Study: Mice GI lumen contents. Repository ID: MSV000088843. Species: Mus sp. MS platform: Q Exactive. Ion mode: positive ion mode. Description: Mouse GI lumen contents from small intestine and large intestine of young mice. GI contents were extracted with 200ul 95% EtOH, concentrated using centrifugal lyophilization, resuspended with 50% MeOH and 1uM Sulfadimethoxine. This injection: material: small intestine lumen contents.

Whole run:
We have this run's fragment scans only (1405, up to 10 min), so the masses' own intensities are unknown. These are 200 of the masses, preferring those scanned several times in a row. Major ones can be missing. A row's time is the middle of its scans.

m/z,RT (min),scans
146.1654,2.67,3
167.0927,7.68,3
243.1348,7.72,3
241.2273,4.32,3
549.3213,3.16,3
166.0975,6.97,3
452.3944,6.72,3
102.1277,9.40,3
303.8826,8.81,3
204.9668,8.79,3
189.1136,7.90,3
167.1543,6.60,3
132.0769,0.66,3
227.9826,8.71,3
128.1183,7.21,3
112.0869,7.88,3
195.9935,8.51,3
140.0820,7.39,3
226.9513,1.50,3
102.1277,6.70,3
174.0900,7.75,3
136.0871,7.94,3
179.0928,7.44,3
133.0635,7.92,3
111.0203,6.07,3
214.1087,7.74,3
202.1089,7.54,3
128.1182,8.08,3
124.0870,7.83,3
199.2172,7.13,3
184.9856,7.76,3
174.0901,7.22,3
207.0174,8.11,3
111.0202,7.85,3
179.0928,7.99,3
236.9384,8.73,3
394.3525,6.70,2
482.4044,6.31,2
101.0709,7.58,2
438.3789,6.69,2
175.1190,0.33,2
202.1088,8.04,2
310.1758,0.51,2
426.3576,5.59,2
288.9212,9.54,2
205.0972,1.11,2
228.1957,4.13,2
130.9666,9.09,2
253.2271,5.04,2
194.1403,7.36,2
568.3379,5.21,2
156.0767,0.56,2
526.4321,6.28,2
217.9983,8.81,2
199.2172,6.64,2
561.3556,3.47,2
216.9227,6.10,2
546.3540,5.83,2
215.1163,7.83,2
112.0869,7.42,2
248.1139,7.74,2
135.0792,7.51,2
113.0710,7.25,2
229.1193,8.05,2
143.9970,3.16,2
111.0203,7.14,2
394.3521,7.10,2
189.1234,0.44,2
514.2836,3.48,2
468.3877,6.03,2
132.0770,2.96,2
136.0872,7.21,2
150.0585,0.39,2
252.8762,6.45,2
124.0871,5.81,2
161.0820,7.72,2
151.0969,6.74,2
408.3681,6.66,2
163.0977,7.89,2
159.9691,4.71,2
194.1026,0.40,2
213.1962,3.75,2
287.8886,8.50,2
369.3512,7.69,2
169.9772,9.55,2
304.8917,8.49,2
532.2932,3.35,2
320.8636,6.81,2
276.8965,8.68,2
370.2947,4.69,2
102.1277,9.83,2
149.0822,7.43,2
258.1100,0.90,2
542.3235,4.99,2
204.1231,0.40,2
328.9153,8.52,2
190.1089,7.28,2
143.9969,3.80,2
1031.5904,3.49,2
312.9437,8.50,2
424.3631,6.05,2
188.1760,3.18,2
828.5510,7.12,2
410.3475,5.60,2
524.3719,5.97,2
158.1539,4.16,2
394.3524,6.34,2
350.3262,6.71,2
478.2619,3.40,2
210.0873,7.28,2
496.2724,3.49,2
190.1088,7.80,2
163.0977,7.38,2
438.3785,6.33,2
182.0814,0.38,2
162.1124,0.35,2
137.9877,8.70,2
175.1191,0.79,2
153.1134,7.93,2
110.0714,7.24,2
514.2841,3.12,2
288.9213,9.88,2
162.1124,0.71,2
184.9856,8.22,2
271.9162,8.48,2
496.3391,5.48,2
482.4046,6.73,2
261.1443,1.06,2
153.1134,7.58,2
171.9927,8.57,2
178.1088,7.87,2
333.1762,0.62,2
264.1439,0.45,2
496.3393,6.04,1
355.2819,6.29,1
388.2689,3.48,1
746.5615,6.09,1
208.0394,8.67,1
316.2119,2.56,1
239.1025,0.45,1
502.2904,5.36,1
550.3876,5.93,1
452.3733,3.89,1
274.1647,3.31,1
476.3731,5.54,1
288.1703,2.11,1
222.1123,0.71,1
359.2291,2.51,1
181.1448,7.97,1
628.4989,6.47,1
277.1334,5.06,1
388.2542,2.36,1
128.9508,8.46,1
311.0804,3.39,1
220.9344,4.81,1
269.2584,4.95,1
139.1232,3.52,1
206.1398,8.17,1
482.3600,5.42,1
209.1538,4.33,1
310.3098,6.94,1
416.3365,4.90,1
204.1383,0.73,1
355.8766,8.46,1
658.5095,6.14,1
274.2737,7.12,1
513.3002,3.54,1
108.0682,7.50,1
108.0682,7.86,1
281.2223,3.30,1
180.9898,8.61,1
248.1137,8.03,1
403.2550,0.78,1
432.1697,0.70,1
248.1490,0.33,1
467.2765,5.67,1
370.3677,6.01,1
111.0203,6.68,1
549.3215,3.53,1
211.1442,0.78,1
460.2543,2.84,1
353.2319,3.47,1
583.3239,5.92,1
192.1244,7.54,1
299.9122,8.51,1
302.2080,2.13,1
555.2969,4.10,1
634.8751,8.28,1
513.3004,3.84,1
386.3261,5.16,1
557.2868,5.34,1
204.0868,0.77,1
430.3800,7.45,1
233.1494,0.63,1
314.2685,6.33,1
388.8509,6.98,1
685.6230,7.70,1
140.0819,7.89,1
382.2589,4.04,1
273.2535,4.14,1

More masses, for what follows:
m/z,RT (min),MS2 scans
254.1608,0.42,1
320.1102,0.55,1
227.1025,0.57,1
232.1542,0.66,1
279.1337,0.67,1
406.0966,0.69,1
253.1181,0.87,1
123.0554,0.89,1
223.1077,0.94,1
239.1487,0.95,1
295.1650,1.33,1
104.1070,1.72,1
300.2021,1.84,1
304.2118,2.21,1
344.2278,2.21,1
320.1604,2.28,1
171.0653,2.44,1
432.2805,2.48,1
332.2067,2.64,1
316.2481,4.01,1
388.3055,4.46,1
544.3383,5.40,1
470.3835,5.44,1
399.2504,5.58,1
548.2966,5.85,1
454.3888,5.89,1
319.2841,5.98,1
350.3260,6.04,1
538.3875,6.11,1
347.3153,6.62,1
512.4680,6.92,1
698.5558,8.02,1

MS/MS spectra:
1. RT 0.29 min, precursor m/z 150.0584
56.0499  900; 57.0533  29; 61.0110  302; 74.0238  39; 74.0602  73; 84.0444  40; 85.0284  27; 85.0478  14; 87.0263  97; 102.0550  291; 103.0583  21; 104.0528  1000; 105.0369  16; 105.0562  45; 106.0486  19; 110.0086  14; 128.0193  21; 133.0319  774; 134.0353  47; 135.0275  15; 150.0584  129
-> [M+H]+, C5H11NO2S, CSCCC(N)C(=O)O, Methionine [level 2].
Peaks: 150.0584 C5H12NO2S+ precursor | 133.0319 C5H9O2S+ loss of NH3 | 105.0369 C4H9OS+ loss of CH3NO | 104.0528 C4H10NS+ loss of CH2O2 | 102.0550 C4H8NO2+ loss of CH4S | 87.0263 C4H7S+ loss of CH5NO2 | 85.0284 C4H5O2+ | 84.0444 C4H6NO+ | 74.0602 C3H8NO+ loss of C2H4OS | 74.0238 C2H4NO2+ loss of C3H8S | 61.0110 C2H5S+ loss of C3H7NO2 | 56.0499 C3H6N+ loss of C2H6O2S

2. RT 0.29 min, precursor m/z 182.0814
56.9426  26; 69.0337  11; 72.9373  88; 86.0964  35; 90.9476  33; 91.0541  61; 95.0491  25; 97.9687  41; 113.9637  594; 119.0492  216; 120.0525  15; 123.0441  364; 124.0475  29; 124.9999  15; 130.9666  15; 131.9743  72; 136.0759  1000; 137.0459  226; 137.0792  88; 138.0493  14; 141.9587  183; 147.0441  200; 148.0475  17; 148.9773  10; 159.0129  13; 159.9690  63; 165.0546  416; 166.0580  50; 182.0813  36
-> Best structure, with high confidence: Tyrosine, NC(Cc1ccc(O)cc1)C(=O)O (C9H11NO3, [M+H]+). Class: Carboxylic acids and derivatives.
Possible structures for C9H11NO3 [M+H]+ (probability): 0.94 Tyrosine, NC(Cc1ccc(O)cc1)C(=O)O | 0.06 not listed
Peaks: 182.0813 C9H12NO3+ precursor | 165.0546 C9H9O3+ loss of NH3 | 147.0441 C9H7O2+ loss of H2O + NH3 | 136.0759 C8H10NO+ tyrosine immonium | 123.0441 C7H7O2+ loss of C2H5NO | 119.0492 C8H7O+ loss of CH5NO2 | 91.0541 C7H7+ benzyl/tropylium

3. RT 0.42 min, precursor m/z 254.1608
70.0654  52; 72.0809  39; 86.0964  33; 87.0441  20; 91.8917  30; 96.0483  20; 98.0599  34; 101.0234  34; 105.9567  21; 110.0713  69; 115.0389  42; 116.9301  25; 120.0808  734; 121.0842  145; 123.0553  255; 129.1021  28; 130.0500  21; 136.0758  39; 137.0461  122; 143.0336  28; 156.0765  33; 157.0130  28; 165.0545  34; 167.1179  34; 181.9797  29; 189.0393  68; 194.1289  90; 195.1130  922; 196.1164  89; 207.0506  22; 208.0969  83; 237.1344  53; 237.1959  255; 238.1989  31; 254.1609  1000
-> [M+H]+ of C11H19N5O2; a weak lead is Verpacamide A, NC(N)=NCCCC1NC(=O)C2CCCN2C1=O or something close to it. Class: Carboxylic acids and derivatives.
Peaks: 254.1609 C11H20N5O2+ precursor | 237.1344 C11H17N4O2+ loss of NH3 | 195.1130 C10H15N2O2+ loss of CH5N3 | 194.1289 C10H16N3O+ loss of CH4N2O | 137.0461 C5H5N4O+ | 136.0758 C8H10NO+ | 123.0553 C6H7N2O+ | 120.0808 C8H10N+ | 110.0713 C5H8N3+ | 72.0809 C4H10N+ | 70.0654 C4H8N+

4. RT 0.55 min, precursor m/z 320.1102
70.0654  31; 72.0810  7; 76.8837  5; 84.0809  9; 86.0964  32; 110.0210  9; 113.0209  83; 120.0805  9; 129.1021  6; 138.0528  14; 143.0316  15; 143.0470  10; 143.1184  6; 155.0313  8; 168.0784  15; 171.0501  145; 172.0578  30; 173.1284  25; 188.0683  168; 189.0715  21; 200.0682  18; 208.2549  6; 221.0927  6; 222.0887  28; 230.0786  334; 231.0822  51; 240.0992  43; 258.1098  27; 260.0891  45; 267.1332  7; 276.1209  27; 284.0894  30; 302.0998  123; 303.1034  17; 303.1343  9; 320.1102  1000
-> Tentatively O=C(O)C(Cc1ccccc1)NCC(=O)C(O)C(O)CO (C14H19NO6, [M+Na]+).
Possible structures for C14H19NO6 [M+Na]+ (probability): 0.69 O=C(O)C(Cc1ccccc1)NCC(=O)C(O)C(O)CO | 0.03 O=C(O)C(Cc1ccccc1)NC1OC(CO)C(O)C1O | 0.03 O=C(O)C(Cc1ccccc1)NCC1(O)OCC(O)C1O | 0.25 not listed
Peaks: 320.1102 C14H19NNaO6+ precursor | 302.0998 C14H17NNaO5+ loss of H2O | 276.1209 C13H19NNaO4+ loss of CO2 | 260.0891 C12H15NNaO4+ loss of C2H4O2 | 258.1098 C13H17NNaO3+ loss of CH2O3 | 240.0992 C13H15NNaO2+ loss of CH4O4 | 230.0786 C11H13NNaO3+ loss of C3H6O3 | 200.0682 C10H11NNaO2+ | 188.0683 C9H11NNaO2+ | 172.0578 C5H11NNaO4+ | 168.0784 C10H11NNa+ | 143.0316 C4H8NaO4+ | 138.0528 C5H9NNaO2+ | 113.0209 C3H6NaO3+ | 86.0964 C5H12N+ | 70.0654 C4H8N+

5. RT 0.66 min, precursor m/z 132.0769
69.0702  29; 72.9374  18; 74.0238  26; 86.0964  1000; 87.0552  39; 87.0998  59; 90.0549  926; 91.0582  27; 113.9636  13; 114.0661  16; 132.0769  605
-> Likely Creatine, CN(CC(=O)O)C(=N)N (C4H9N3O2, [M+H]+).

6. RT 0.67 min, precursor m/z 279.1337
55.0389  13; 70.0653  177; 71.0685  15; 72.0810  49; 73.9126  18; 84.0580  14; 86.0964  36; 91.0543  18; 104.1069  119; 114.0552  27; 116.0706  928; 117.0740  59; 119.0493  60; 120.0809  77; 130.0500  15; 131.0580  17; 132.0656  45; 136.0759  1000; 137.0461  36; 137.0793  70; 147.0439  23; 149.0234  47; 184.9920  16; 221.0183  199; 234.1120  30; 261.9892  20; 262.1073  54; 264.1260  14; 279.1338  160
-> [M+H]+ of tyrosyl-proline (C14H18N2O4); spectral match. NC(Cc1ccc(O)cc1)C(=O)N1CCCC1C(=O)O. Compound class: Organic acids and derivatives > Carboxylic acids and derivatives.
Peaks: 279.1338 C14H19N2O4+ precursor | 262.1073 C14H16NO4+ loss of NH3 | 234.1120 C13H16NO3+ loss of CH3NO | 149.0234 C8H5O3+ | 147.0439 C9H7O2+ | 136.0759 C8H10NO+ tyrosine immonium | 120.0809 C8H10N+ phenylalanine immonium | 119.0493 C8H7O+ | 116.0706 C5H10NO2+ | 114.0552 C5H8NO2+ | 91.0543 C7H7+ benzyl/tropylium | 86.0964 C5H12N+ | 72.0810 C4H10N+ | 70.0653 C4H8N+ pyrrolinium (proline/pyrrolidine immonium)

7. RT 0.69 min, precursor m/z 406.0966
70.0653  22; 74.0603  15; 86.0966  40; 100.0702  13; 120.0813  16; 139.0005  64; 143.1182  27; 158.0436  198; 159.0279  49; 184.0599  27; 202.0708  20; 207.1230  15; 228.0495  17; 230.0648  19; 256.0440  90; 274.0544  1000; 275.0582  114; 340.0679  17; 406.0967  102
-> Likely S-N6-succinyladenosine, O=C(O)CC(Nc1ncnc2c1ncn2C1OC(CO)C(O)C1O)C(=O)O (C14H17N5O8, [M+Na]+). Class: Purine nucleosides.
Possible structures for C14H17N5O8 [M+Na]+ (probability): 0.87 S-N6-succinyladenosine, O=C(O)CC(Nc1ncnc2c1ncn2C1OC(CO)C(O)C1O)C(=O)O | 0.13 not listed
Peaks: 406.0967 C14H17N5NaO8+ precursor | 274.0544 C9H9N5NaO4+ | 256.0440 C9H7N5NaO3+ | 158.0436 C5H5N5Na+

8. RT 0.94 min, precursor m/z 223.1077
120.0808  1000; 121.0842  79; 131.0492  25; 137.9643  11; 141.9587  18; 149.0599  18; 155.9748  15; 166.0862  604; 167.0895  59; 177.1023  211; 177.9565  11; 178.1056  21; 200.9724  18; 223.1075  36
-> C11H14N2O3, seen as [M+H]+. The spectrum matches Glycyl-L-phenylalanine, NCC(=O)NC(Cc1ccccc1)C(=O)O (MSI level 2). (Organic acids and derivatives > Carboxylic acids and derivatives).
Peaks: 223.1075 C11H15N2O3+ precursor | 177.1023 C10H13N2O+ loss of CH2O2 | 166.0862 C9H12NO2+ loss of C2H3NO | 149.0599 C9H9O2+ loss of C2H6N2O | 131.0492 C9H7O+ loss of C2H8N2O2 | 120.0808 C8H10N+ phenylalanine immonium

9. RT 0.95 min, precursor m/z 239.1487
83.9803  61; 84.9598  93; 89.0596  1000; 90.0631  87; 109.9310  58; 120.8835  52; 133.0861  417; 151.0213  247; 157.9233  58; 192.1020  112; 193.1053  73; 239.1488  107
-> Likely pentaethylene glycol, OCCOCCOCCOCCOCCO (C10H22O6, [M+H]+). Class: Organooxygen compounds. A better scan would help confirm this.
Possible structures for C10H22O6 [M+H]+ (probability): 0.74 pentaethylene glycol, OCCOCCOCCOCCOCCO | 0.26 not listed
Peaks: 239.1488 C10H23O6+ precursor | 133.0861 C6H13O3+ | 89.0596 C4H9O2+

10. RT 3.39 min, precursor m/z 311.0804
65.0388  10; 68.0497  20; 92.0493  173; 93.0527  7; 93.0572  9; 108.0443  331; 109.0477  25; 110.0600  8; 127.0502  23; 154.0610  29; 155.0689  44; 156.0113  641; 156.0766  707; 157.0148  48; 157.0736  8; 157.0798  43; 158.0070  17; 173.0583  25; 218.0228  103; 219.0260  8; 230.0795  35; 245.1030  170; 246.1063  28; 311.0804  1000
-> C12H14N4O4S, seen as [M+H]+. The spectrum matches Sulfadimethoxine, COc1cc(NS(=O)(=O)c2ccc(N)cc2)nc(OC)n1 (MSI level 2). Alternative with the same formula: Sulfadoxine (COc1ncnc(NS(=O)(=O)c2ccc(N)cc2)c1OC). Class: Benzene and substituted derivatives.
Peaks: 311.0804 C12H15N4O4S+ precursor | 245.1030 C12H13N4O2+ loss of H2O2S | 218.0228 C6H8N3O4S+ loss of C6H7N | 156.0766 C6H10N3O2+ | 156.0113 C6H6NO2S+ | 154.0610 C6H8N3O2+ | 127.0502 C5H7N2O2+ | 110.0600 C6H8NO+ | 108.0443 C6H6NO+ | 92.0493 C6H6N+ | 65.0388 C5H5+

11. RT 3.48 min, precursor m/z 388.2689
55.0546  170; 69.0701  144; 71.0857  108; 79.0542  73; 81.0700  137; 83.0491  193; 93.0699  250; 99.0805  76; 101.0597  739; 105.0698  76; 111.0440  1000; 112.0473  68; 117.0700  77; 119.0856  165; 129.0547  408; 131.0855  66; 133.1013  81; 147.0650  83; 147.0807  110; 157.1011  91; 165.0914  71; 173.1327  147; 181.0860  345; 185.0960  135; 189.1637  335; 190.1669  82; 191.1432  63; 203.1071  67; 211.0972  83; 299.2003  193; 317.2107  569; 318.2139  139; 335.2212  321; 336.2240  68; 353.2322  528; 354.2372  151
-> Tentatively 6-keto-PGF1a, CCCCCC(O)C=CC1C(O)CC(O)C1CC(=O)CCCCC(=O)O (C20H34O6, [M+NH4]+). Class: Fatty Acyls.
Possible structures for C20H34O6 [M+NH4]+ (probability): 0.59 6-keto-PGF1a, CCCCCC(O)C=CC1C(O)CC(O)C1CC(=O)CCCCC(=O)O | 0.05 CCCCCC(O)C=CC1C(O)CC2OC(C(O)CCCC(=O)O)CC21 | 0.04 CCCCCC=CCC(O)C=CC(O)C1CC(O)C(CCCC(=O)O)O1 | 0.32 not listed
Peaks: 353.2322 C20H33O5+ loss of H2O + NH3 | 335.2212 C20H31O4+ loss of 2 H2O + NH3 | 317.2107 C20H29O3+ | 299.2003 C20H27O2+ | 211.0972 C11H15O4+ | 203.1071 C13H15O2+ | 191.1432 C13H19O+ | 189.1637 C14H21+ | 185.0960 C13H13O+ | 181.0860 C10H13O3+ | 173.1327 C13H17+ | 165.0914 C10H13O2+ | 157.1011 C12H13+ | 147.0807 C10H11O+ | 147.0650 C6H11O4+ | 133.1013 C10H13+ | 131.0855 C10H11+ | 129.0547 C6H9O3+ | 119.0856 C9H11+ | 117.0700 C9H9+ | 111.0440 C6H7O2+ | 105.0698 C8H9+ | 101.0597 C5H9O2+ | 99.0805 C6H11O+ | 93.0699 C7H9+ | 83.0491 C5H7O+ | 81.0700 C6H9+ | 79.0542 C6H7+ | 71.0857 C5H11+ | 69.0701 C5H9+ | 55.0546 C4H7+

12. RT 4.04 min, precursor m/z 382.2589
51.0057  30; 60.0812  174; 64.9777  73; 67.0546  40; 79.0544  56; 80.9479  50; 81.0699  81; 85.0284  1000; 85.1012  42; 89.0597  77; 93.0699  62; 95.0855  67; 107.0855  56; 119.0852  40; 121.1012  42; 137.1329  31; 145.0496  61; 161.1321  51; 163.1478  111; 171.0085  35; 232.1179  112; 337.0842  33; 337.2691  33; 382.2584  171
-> [M+H]+ of CAR 14:3;O, C21H35NO5 (rule-based lipid annotation).
Peaks: 382.2584 C21H36NO5+ precursor | 232.1179 C10H18NO5+ | 163.1478 C12H19+ | 161.1321 C12H17+ | 145.0496 C6H9O4+ | 121.1012 C9H13+ | 107.0855 C8H11+ | 95.0855 C7H11+ | 93.0699 C7H9+ | 85.1012 C6H13+ | 85.0284 C4H5O2+ | 81.0699 C6H9+ | 79.0544 C6H7+ | 60.0812 C3H10N+

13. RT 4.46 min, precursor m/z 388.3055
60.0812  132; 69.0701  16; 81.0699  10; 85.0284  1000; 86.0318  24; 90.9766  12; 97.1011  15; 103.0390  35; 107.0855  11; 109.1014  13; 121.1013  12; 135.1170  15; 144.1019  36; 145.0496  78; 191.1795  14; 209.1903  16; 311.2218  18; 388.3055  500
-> Fragments are those of a acylcarnitine. Mass fits CAR 14:0;O, C21H41NO5, as [M+H]+.
Peaks: 388.3055 C21H42NO5+ precursor | 145.0496 C6H9O4+ | 85.0284 C4H5O2+ | 60.0812 C3H10N+

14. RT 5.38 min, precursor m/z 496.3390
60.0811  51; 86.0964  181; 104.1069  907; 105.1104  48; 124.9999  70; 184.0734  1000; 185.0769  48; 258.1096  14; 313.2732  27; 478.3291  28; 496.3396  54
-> [M+H]+ of LPC 16:0, C24H50NO7P (rule-based lipid annotation).
Peaks: 496.3396 C24H51NO7P+ precursor | 184.0734 C5H15NO4P+ | 124.9999 C2H6O4P+ | 104.1069 C5H14NO+ | 86.0964 C5H12N+ | 60.0811 C3H10N+

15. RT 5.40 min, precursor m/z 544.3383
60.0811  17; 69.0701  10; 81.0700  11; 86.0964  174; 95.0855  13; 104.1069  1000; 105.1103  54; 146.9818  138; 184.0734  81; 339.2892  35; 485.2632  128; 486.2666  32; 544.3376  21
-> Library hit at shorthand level: LPC 18:1 | C26H52NO7P | [M+Na]+.
Peaks: 544.3376 C26H52NNaO7P+ precursor | 485.2632 C23H43NaO7P+ loss of C3H9N | 339.2892 C21H39O3+ | 146.9818 C2H5NaO4P+ | 104.1069 C5H14NO+ | 95.0855 C7H11+ | 86.0964 C5H12N+ | 81.0700 C6H9+

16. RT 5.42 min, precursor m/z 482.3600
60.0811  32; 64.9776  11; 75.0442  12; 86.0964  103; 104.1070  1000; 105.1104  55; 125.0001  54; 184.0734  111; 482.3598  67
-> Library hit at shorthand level: LPC O-16:0 | C24H52NO6P | [M+H]+. (ether lysophosphatidylcholine).
Peaks: 482.3598 C24H53NO6P+ precursor | 184.0734 C5H15NO4P+ | 125.0001 C2H6O4P+ | 104.1070 C5H14NO+ | 86.0964 C5H12N+ | 75.0442 C3H7O2+ | 60.0811 C3H10N+

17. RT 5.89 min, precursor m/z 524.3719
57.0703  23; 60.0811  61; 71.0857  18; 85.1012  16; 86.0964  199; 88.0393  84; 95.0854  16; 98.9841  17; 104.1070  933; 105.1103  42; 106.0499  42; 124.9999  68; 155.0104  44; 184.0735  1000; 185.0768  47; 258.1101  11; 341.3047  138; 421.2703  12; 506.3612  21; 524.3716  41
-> lysophosphatidylcholine; LPC 18:0; C26H54NO7P; [M+H]+.
Peaks: 524.3716 C26H55NO7P+ precursor | 341.3047 C21H41O3+ | 184.0735 C5H15NO4P+ | 155.0104 C3H8O5P+ | 124.9999 C2H6O4P+ | 106.0499 C3H8NO3+ | 104.1070 C5H14NO+ | 88.0393 C3H6NO2+ | 86.0964 C5H12N+ | 60.0811 C3H10N+

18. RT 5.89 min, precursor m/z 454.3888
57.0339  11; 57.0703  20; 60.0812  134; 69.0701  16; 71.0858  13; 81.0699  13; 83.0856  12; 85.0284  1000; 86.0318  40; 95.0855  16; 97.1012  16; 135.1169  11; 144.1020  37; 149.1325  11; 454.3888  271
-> acylcarnitine; CAR 20:1; C27H51NO4; [M+H]+.
Peaks: 454.3888 C27H52NO4+ precursor | 85.0284 C4H5O2+ | 60.0812 C3H10N+

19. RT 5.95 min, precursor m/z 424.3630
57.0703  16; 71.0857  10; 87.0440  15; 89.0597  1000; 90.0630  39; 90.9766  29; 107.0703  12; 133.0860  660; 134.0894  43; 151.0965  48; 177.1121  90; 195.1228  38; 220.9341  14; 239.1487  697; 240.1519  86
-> Likely Laureth-5, CCCCCCCCCCCCOCCOCCOCCOCCOCCO or a close isomer (C22H46O6, [M+NH4]+). Class: Organooxygen compounds.
Possible structures for C22H46O6 [M+NH4]+ (probability): 0.49 Laureth-5, CCCCCCCCCCCCOCCOCCOCCOCCOCCO | 0.17 CCCCCCCCCCC(C)OCCOCCOCCOCCOCCO | 0.09 CCCCCCCCCC(CC)OCCOCCOCCOCCOCCO | 0.04 CCCCCCCC(CCCC)OCCOCCOCCOCCOCCO | 0.21 not listed
Peaks: 239.1487 C10H23O6+ | 151.0965 C6H15O4+

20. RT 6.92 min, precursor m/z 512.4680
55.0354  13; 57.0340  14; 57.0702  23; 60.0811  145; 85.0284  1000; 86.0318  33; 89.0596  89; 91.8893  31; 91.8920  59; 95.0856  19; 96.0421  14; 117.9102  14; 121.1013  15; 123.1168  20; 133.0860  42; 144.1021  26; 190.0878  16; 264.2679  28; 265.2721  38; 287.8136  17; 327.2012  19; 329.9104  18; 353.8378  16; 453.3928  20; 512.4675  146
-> Level 3: CAR 24:0 | C31H61NO4 | [M+H]+. The spectrum gives chain length, not branching or attachment site.
Peaks: 512.4675 C31H62NO4+ precursor | 85.0284 C4H5O2+ | 60.0811 C3H10N+

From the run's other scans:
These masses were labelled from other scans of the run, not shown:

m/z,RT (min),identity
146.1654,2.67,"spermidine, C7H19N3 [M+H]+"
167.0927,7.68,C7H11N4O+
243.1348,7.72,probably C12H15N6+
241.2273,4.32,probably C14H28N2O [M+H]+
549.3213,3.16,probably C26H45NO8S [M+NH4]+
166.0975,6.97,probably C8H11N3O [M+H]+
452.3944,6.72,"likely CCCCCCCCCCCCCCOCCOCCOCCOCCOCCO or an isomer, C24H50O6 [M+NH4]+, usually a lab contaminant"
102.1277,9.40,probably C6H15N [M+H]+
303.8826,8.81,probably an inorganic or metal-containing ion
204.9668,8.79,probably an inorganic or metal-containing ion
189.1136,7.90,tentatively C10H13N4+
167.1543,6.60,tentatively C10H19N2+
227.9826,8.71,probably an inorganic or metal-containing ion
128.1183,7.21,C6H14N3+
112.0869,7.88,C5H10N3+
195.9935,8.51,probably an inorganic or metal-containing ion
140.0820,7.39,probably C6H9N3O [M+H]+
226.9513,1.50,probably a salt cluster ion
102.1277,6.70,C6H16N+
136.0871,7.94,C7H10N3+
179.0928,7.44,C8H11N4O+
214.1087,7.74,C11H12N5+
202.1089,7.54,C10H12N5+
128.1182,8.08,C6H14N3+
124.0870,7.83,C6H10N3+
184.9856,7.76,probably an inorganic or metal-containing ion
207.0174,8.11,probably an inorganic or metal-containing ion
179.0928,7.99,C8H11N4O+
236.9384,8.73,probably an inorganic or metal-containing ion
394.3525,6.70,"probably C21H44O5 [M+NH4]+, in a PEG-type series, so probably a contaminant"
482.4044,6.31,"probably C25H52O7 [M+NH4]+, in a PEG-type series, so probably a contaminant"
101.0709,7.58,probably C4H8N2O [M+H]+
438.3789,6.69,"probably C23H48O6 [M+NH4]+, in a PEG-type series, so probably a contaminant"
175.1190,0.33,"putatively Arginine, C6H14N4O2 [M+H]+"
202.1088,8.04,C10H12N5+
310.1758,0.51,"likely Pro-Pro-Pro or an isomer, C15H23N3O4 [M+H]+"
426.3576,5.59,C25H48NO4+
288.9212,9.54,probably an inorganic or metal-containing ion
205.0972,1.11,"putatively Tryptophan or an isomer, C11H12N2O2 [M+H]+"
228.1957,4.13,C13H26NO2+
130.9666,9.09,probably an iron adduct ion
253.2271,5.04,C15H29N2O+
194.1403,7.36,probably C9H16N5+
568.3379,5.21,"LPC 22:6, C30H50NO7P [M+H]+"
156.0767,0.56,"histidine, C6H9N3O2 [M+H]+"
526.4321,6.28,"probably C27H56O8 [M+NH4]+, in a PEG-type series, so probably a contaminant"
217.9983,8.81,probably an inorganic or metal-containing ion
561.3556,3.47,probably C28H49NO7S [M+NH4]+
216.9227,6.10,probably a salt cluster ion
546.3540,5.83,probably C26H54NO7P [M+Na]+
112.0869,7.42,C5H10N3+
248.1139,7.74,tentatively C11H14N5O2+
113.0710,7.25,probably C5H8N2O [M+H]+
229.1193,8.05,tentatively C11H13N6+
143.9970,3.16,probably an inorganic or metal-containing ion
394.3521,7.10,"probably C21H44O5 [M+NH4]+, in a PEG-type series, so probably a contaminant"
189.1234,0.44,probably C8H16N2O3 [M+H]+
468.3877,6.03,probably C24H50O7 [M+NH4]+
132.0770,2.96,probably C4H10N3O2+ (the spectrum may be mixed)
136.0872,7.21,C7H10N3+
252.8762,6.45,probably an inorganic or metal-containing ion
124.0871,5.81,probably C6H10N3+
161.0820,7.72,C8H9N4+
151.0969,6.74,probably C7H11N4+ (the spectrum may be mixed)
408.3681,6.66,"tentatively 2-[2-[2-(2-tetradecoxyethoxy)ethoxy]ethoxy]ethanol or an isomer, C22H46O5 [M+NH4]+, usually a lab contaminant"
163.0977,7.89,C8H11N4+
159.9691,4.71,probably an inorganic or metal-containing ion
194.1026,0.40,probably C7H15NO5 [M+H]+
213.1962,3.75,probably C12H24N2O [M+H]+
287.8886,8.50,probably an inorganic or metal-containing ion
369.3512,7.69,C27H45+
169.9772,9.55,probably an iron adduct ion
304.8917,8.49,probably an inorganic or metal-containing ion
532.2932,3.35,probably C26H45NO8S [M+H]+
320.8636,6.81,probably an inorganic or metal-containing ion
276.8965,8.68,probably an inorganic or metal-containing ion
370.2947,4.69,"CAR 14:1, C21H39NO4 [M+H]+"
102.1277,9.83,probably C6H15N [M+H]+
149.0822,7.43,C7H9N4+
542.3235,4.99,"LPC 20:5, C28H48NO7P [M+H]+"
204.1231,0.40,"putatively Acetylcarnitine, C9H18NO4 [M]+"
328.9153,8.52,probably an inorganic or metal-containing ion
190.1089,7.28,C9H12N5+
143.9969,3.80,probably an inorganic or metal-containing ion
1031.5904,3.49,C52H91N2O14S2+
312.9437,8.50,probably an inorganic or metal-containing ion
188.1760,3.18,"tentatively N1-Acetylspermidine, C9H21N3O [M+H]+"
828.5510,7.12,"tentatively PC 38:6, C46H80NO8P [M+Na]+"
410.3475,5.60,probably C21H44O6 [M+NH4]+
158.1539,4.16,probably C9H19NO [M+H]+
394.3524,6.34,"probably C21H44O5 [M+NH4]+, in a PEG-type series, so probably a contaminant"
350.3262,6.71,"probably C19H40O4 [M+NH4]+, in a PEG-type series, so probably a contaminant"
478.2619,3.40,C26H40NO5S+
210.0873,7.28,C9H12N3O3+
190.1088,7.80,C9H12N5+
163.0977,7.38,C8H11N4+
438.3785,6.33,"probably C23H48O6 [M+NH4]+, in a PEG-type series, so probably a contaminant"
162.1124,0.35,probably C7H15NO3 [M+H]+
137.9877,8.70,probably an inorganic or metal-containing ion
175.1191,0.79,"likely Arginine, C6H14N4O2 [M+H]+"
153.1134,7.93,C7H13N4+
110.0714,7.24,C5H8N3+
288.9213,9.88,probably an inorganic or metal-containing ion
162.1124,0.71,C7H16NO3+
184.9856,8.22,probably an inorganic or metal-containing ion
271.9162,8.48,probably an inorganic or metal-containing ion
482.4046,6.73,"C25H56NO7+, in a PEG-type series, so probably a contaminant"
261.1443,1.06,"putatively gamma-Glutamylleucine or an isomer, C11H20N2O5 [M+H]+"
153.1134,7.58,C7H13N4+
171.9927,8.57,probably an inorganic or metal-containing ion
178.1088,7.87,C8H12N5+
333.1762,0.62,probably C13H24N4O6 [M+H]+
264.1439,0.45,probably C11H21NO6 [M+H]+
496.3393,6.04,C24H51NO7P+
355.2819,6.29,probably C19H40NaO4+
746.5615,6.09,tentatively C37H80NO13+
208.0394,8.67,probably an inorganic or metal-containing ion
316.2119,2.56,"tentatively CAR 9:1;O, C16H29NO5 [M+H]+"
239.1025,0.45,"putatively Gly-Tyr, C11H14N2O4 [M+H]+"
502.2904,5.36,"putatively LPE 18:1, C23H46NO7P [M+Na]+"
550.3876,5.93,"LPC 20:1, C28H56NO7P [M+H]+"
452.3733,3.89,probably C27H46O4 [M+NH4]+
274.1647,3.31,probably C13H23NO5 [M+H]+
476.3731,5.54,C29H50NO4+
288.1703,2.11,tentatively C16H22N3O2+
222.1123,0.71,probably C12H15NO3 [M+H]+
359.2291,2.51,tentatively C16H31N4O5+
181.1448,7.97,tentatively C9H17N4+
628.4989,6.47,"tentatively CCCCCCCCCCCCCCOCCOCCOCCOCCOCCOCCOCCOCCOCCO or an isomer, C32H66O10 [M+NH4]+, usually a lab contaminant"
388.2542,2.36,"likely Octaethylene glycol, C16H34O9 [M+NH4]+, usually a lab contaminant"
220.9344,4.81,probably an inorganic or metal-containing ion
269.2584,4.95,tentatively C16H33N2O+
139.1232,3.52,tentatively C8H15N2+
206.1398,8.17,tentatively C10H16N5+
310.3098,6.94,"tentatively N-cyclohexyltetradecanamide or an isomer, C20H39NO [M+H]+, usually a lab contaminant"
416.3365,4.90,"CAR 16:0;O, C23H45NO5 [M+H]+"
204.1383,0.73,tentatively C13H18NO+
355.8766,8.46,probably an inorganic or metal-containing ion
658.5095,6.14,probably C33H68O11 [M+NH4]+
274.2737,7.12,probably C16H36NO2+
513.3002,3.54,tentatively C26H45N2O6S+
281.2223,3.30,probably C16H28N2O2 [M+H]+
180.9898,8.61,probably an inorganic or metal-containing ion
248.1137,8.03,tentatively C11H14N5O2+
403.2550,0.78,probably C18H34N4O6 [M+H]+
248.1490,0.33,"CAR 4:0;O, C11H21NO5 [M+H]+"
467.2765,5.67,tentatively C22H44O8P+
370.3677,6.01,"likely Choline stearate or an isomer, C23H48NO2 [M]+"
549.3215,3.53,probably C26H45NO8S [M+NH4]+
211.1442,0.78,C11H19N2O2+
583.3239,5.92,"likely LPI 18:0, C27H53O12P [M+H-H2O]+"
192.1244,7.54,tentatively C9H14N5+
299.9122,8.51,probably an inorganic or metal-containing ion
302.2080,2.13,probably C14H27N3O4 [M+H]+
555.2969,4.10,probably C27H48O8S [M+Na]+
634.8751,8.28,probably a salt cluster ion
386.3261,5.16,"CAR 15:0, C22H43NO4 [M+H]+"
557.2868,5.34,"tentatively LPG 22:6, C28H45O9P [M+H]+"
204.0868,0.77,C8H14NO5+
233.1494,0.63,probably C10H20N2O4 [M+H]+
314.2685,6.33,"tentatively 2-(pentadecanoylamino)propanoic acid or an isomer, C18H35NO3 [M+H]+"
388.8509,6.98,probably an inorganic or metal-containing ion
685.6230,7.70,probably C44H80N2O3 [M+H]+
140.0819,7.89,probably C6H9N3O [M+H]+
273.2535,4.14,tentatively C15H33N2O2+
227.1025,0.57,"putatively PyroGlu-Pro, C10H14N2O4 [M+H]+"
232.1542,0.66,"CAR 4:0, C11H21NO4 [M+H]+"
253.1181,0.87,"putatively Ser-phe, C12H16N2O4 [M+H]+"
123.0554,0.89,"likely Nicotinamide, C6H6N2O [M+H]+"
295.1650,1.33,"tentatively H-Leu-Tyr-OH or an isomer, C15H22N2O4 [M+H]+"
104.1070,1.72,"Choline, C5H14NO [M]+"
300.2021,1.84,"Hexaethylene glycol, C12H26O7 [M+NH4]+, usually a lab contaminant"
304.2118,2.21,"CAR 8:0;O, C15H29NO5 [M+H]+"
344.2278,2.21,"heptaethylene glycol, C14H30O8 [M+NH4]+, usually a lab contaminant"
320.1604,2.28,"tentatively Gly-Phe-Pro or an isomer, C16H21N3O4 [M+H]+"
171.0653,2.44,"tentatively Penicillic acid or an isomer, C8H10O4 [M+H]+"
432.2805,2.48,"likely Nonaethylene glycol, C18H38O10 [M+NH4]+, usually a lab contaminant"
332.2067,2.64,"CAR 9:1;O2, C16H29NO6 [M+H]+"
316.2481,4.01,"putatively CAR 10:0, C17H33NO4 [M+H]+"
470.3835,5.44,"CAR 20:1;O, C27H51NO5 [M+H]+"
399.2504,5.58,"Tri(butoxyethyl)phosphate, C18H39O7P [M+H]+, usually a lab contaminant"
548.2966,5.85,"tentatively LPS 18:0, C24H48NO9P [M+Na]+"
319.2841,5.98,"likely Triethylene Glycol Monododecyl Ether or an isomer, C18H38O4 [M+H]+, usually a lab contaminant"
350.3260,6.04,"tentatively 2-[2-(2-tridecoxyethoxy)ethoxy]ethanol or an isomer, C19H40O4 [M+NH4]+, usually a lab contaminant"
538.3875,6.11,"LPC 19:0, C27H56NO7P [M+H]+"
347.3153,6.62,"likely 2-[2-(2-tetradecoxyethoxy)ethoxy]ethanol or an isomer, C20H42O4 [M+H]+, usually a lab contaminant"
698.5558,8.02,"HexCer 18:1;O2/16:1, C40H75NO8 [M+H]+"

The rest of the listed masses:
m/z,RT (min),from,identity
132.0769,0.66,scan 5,"likely Creatine, C4H9N3O2 [M+H]+"
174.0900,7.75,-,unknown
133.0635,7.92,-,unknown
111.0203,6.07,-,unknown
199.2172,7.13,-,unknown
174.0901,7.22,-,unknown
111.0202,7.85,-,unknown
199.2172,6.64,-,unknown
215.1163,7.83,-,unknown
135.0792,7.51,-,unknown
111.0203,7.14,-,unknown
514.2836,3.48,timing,probably [M+H-H2O]+ of the molecule that gives 549.3215 (C26H45NO8S)
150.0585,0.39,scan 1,"putatively Methionine, C5H11NO2S [M+H]+"
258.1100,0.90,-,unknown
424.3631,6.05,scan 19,"likely Laureth-5 or an isomer, C22H46O6 [M+NH4]+, usually a lab contaminant"
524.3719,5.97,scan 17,"LPC 18:0, C26H54NO7P [M+H]+"
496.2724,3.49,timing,probably [M+H-2H2O]+ of the molecule that gives 549.3215 (C26H45NO8S)
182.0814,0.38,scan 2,"Tyrosine, C9H11NO3 [M+H]+"
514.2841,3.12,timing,probably [M+H-H2O]+ of the molecule that gives 549.3213 (C26H45NO8S)
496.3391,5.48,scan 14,"LPC 16:0, C24H50NO7P [M+H]+"
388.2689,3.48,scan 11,"tentatively 6-keto-PGF1a, C20H34O6 [M+NH4]+"
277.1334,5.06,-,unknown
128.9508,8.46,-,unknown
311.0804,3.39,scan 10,"putatively Sulfadimethoxine or an isomer, C12H14N4O4S [M+H]+, often an added standard"
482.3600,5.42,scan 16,"putatively LPC O-16:0, C24H52NO6P [M+H]+"
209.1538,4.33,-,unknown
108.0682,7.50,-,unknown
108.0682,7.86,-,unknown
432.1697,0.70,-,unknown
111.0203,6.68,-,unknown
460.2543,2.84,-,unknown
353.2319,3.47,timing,probably [M+H-H2O]+ of the molecule that gives 388.2689 (tentatively 6-keto-PGF1a)
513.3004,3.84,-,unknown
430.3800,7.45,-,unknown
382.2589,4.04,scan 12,"CAR 14:3;O, C21H35NO5 [M+H]+"
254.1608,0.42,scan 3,"tentatively Verpacamide A or an isomer, C11H19N5O2 [M+H]+"
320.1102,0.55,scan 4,"tentatively O=C(O)C(Cc1ccccc1)NCC(=O)C(O)C(O)CO, C14H19NO6 [M+Na]+"
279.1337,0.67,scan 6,"putatively tyrosyl-proline, C14H18N2O4 [M+H]+"
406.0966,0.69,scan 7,"likely S-N6-succinyladenosine, C14H17N5O8 [M+Na]+"
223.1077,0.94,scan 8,"putatively Glycyl-L-phenylalanine, C11H14N2O3 [M+H]+"
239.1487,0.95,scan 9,"likely pentaethylene glycol, C10H22O6 [M+H]+, usually a lab contaminant"
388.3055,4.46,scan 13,"CAR 14:0;O, C21H41NO5 [M+H]+"
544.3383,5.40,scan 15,"putatively LPC 18:1, C26H52NO7P [M+Na]+"
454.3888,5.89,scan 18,"CAR 20:1, C27H51NO4 [M+H]+"
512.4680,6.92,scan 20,"CAR 24:0, C31H61NO4 [M+H]+"

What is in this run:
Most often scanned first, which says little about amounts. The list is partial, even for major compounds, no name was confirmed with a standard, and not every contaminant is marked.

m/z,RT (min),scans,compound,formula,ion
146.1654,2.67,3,spermidine,C7H19N3,[M+H]+
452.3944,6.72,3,"likely CCCCCCCCCCCCCCOCCOCCOCCOCCOCCO or an isomer, usually a lab contaminant",C24H50O6,[M+NH4]+
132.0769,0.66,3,likely Creatine,C4H9N3O2,[M+H]+
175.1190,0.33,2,putatively Arginine,C6H14N4O2,[M+H]+
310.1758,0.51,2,likely Pro-Pro-Pro or an isomer,C15H23N3O4,[M+H]+
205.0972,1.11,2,putatively Tryptophan or an isomer,C11H12N2O2,[M+H]+
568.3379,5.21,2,LPC 22:6,C30H50NO7P,[M+H]+
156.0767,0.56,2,histidine,C6H9N3O2,[M+H]+
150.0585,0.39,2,putatively Methionine,C5H11NO2S,[M+H]+
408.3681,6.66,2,"tentatively 2-[2-[2-(2-tetradecoxyethoxy)ethoxy]ethoxy]ethanol or an isomer, usually a lab contaminant",C22H46O5,[M+NH4]+
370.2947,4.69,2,CAR 14:1,C21H39NO4,[M+H]+
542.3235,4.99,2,LPC 20:5,C28H48NO7P,[M+H]+
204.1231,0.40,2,putatively Acetylcarnitine,C9H18NO4,[M]+
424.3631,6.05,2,"likely Laureth-5 or an isomer, usually a lab contaminant",C22H46O6,[M+NH4]+
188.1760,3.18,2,tentatively N1-Acetylspermidine,C9H21N3O,[M+H]+
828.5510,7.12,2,tentatively PC 38:6,C46H80NO8P,[M+Na]+
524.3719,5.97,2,LPC 18:0,C26H54NO7P,[M+H]+
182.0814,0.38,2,Tyrosine,C9H11NO3,[M+H]+
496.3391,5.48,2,LPC 16:0,C24H50NO7P,[M+H]+
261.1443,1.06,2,putatively gamma-Glutamylleucine or an isomer,C11H20N2O5,[M+H]+
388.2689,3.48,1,tentatively 6-keto-PGF1a,C20H34O6,[M+NH4]+
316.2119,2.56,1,tentatively CAR 9:1;O,C16H29NO5,[M+H]+
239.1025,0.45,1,putatively Gly-Tyr,C11H14N2O4,[M+H]+
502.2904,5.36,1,putatively LPE 18:1,C23H46NO7P,[M+Na]+
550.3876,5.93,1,LPC 20:1,C28H56NO7P,[M+H]+
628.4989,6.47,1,"tentatively CCCCCCCCCCCCCCOCCOCCOCCOCCOCCOCCOCCOCCOCCO or an isomer, usually a lab contaminant",C32H66O10,[M+NH4]+
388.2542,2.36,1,"likely Octaethylene glycol, usually a lab contaminant",C16H34O9,[M+NH4]+
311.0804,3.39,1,"putatively Sulfadimethoxine or an isomer, often an added standard",C12H14N4O4S,[M+H]+
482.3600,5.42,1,putatively LPC O-16:0,C24H52NO6P,[M+H]+
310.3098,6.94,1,"tentatively N-cyclohexyltetradecanamide or an isomer, usually a lab contaminant",C20H39NO,[M+H]+
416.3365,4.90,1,CAR 16:0;O,C23H45NO5,[M+H]+
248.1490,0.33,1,CAR 4:0;O,C11H21NO5,[M+H]+
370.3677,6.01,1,likely Choline stearate or an isomer,C23H48NO2,[M]+
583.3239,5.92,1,likely LPI 18:0,C27H53O12P,[M+H-H2O]+
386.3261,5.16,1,CAR 15:0,C22H43NO4,[M+H]+
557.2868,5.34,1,tentatively LPG 22:6,C28H45O9P,[M+H]+
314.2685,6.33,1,tentatively 2-(pentadecanoylamino)propanoic acid or an isomer,C18H35NO3,[M+H]+
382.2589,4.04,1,CAR 14:3;O,C21H35NO5,[M+H]+
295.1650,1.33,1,tentatively H-Leu-Tyr-OH or an isomer,C15H22N2O4,[M+H]+
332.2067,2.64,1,CAR 9:1;O2,C16H29NO6,[M+H]+
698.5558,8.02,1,HexCer 18:1;O2/16:1,C40H75NO8,[M+H]+
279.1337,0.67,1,putatively tyrosyl-proline,C14H18N2O4,[M+H]+
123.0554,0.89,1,likely Nicotinamide,C6H6N2O,[M+H]+
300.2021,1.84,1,"Hexaethylene glycol, usually a lab contaminant",C12H26O7,[M+NH4]+
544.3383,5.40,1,putatively LPC 18:1,C26H52NO7P,[M+Na]+
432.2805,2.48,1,"likely Nonaethylene glycol, usually a lab contaminant",C18H38O10,[M+NH4]+
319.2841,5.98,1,"likely Triethylene Glycol Monododecyl Ether or an isomer, usually a lab contaminant",C18H38O4,[M+H]+
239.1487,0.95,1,"likely pentaethylene glycol, usually a lab contaminant",C10H22O6,[M+H]+
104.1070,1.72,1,Choline,C5H14NO,[M]+
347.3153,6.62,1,"likely 2-[2-(2-tetradecoxyethoxy)ethoxy]ethanol or an isomer, usually a lab contaminant",C20H42O4,[M+H]+
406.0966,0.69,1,likely S-N6-succinyladenosine,C14H17N5O8,[M+Na]+
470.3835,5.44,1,CAR 20:1;O,C27H51NO5,[M+H]+
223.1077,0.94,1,putatively Glycyl-L-phenylalanine,C11H14N2O3,[M+H]+
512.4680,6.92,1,CAR 24:0,C31H61NO4,[M+H]+
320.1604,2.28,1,tentatively Gly-Phe-Pro or an isomer,C16H21N3O4,[M+H]+
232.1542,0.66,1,CAR 4:0,C11H21NO4,[M+H]+
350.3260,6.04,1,"tentatively 2-[2-(2-tridecoxyethoxy)ethoxy]ethanol or an isomer, usually a lab contaminant",C19H40O4,[M+NH4]+
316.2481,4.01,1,putatively CAR 10:0,C17H33NO4,[M+H]+
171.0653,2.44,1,tentatively Penicillic acid or an isomer,C8H10O4,[M+H]+
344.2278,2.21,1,"heptaethylene glycol, usually a lab contaminant",C14H30O8,[M+NH4]+
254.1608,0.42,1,tentatively Verpacamide A or an isomer,C11H19N5O2,[M+H]+
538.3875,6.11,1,LPC 19:0,C27H56NO7P,[M+H]+
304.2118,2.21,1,CAR 8:0;O,C15H29NO5,[M+H]+
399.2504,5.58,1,"Tri(butoxyethyl)phosphate, usually a lab contaminant",C18H39O7P,[M+H]+
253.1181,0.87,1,putatively Ser-phe,C12H16N2O4,[M+H]+
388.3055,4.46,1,CAR 14:0;O,C21H41NO5,[M+H]+
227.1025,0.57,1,putatively PyroGlu-Pro,C10H14N2O4,[M+H]+
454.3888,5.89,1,CAR 20:1,C27H51NO4,[M+H]+
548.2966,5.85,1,tentatively LPS 18:0,C24H48NO9P,[M+Na]+
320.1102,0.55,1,tentatively O=C(O)C(Cc1ccccc1)NCC(=O)C(O)C(O)CO,C14H19NO6,[M+Na]+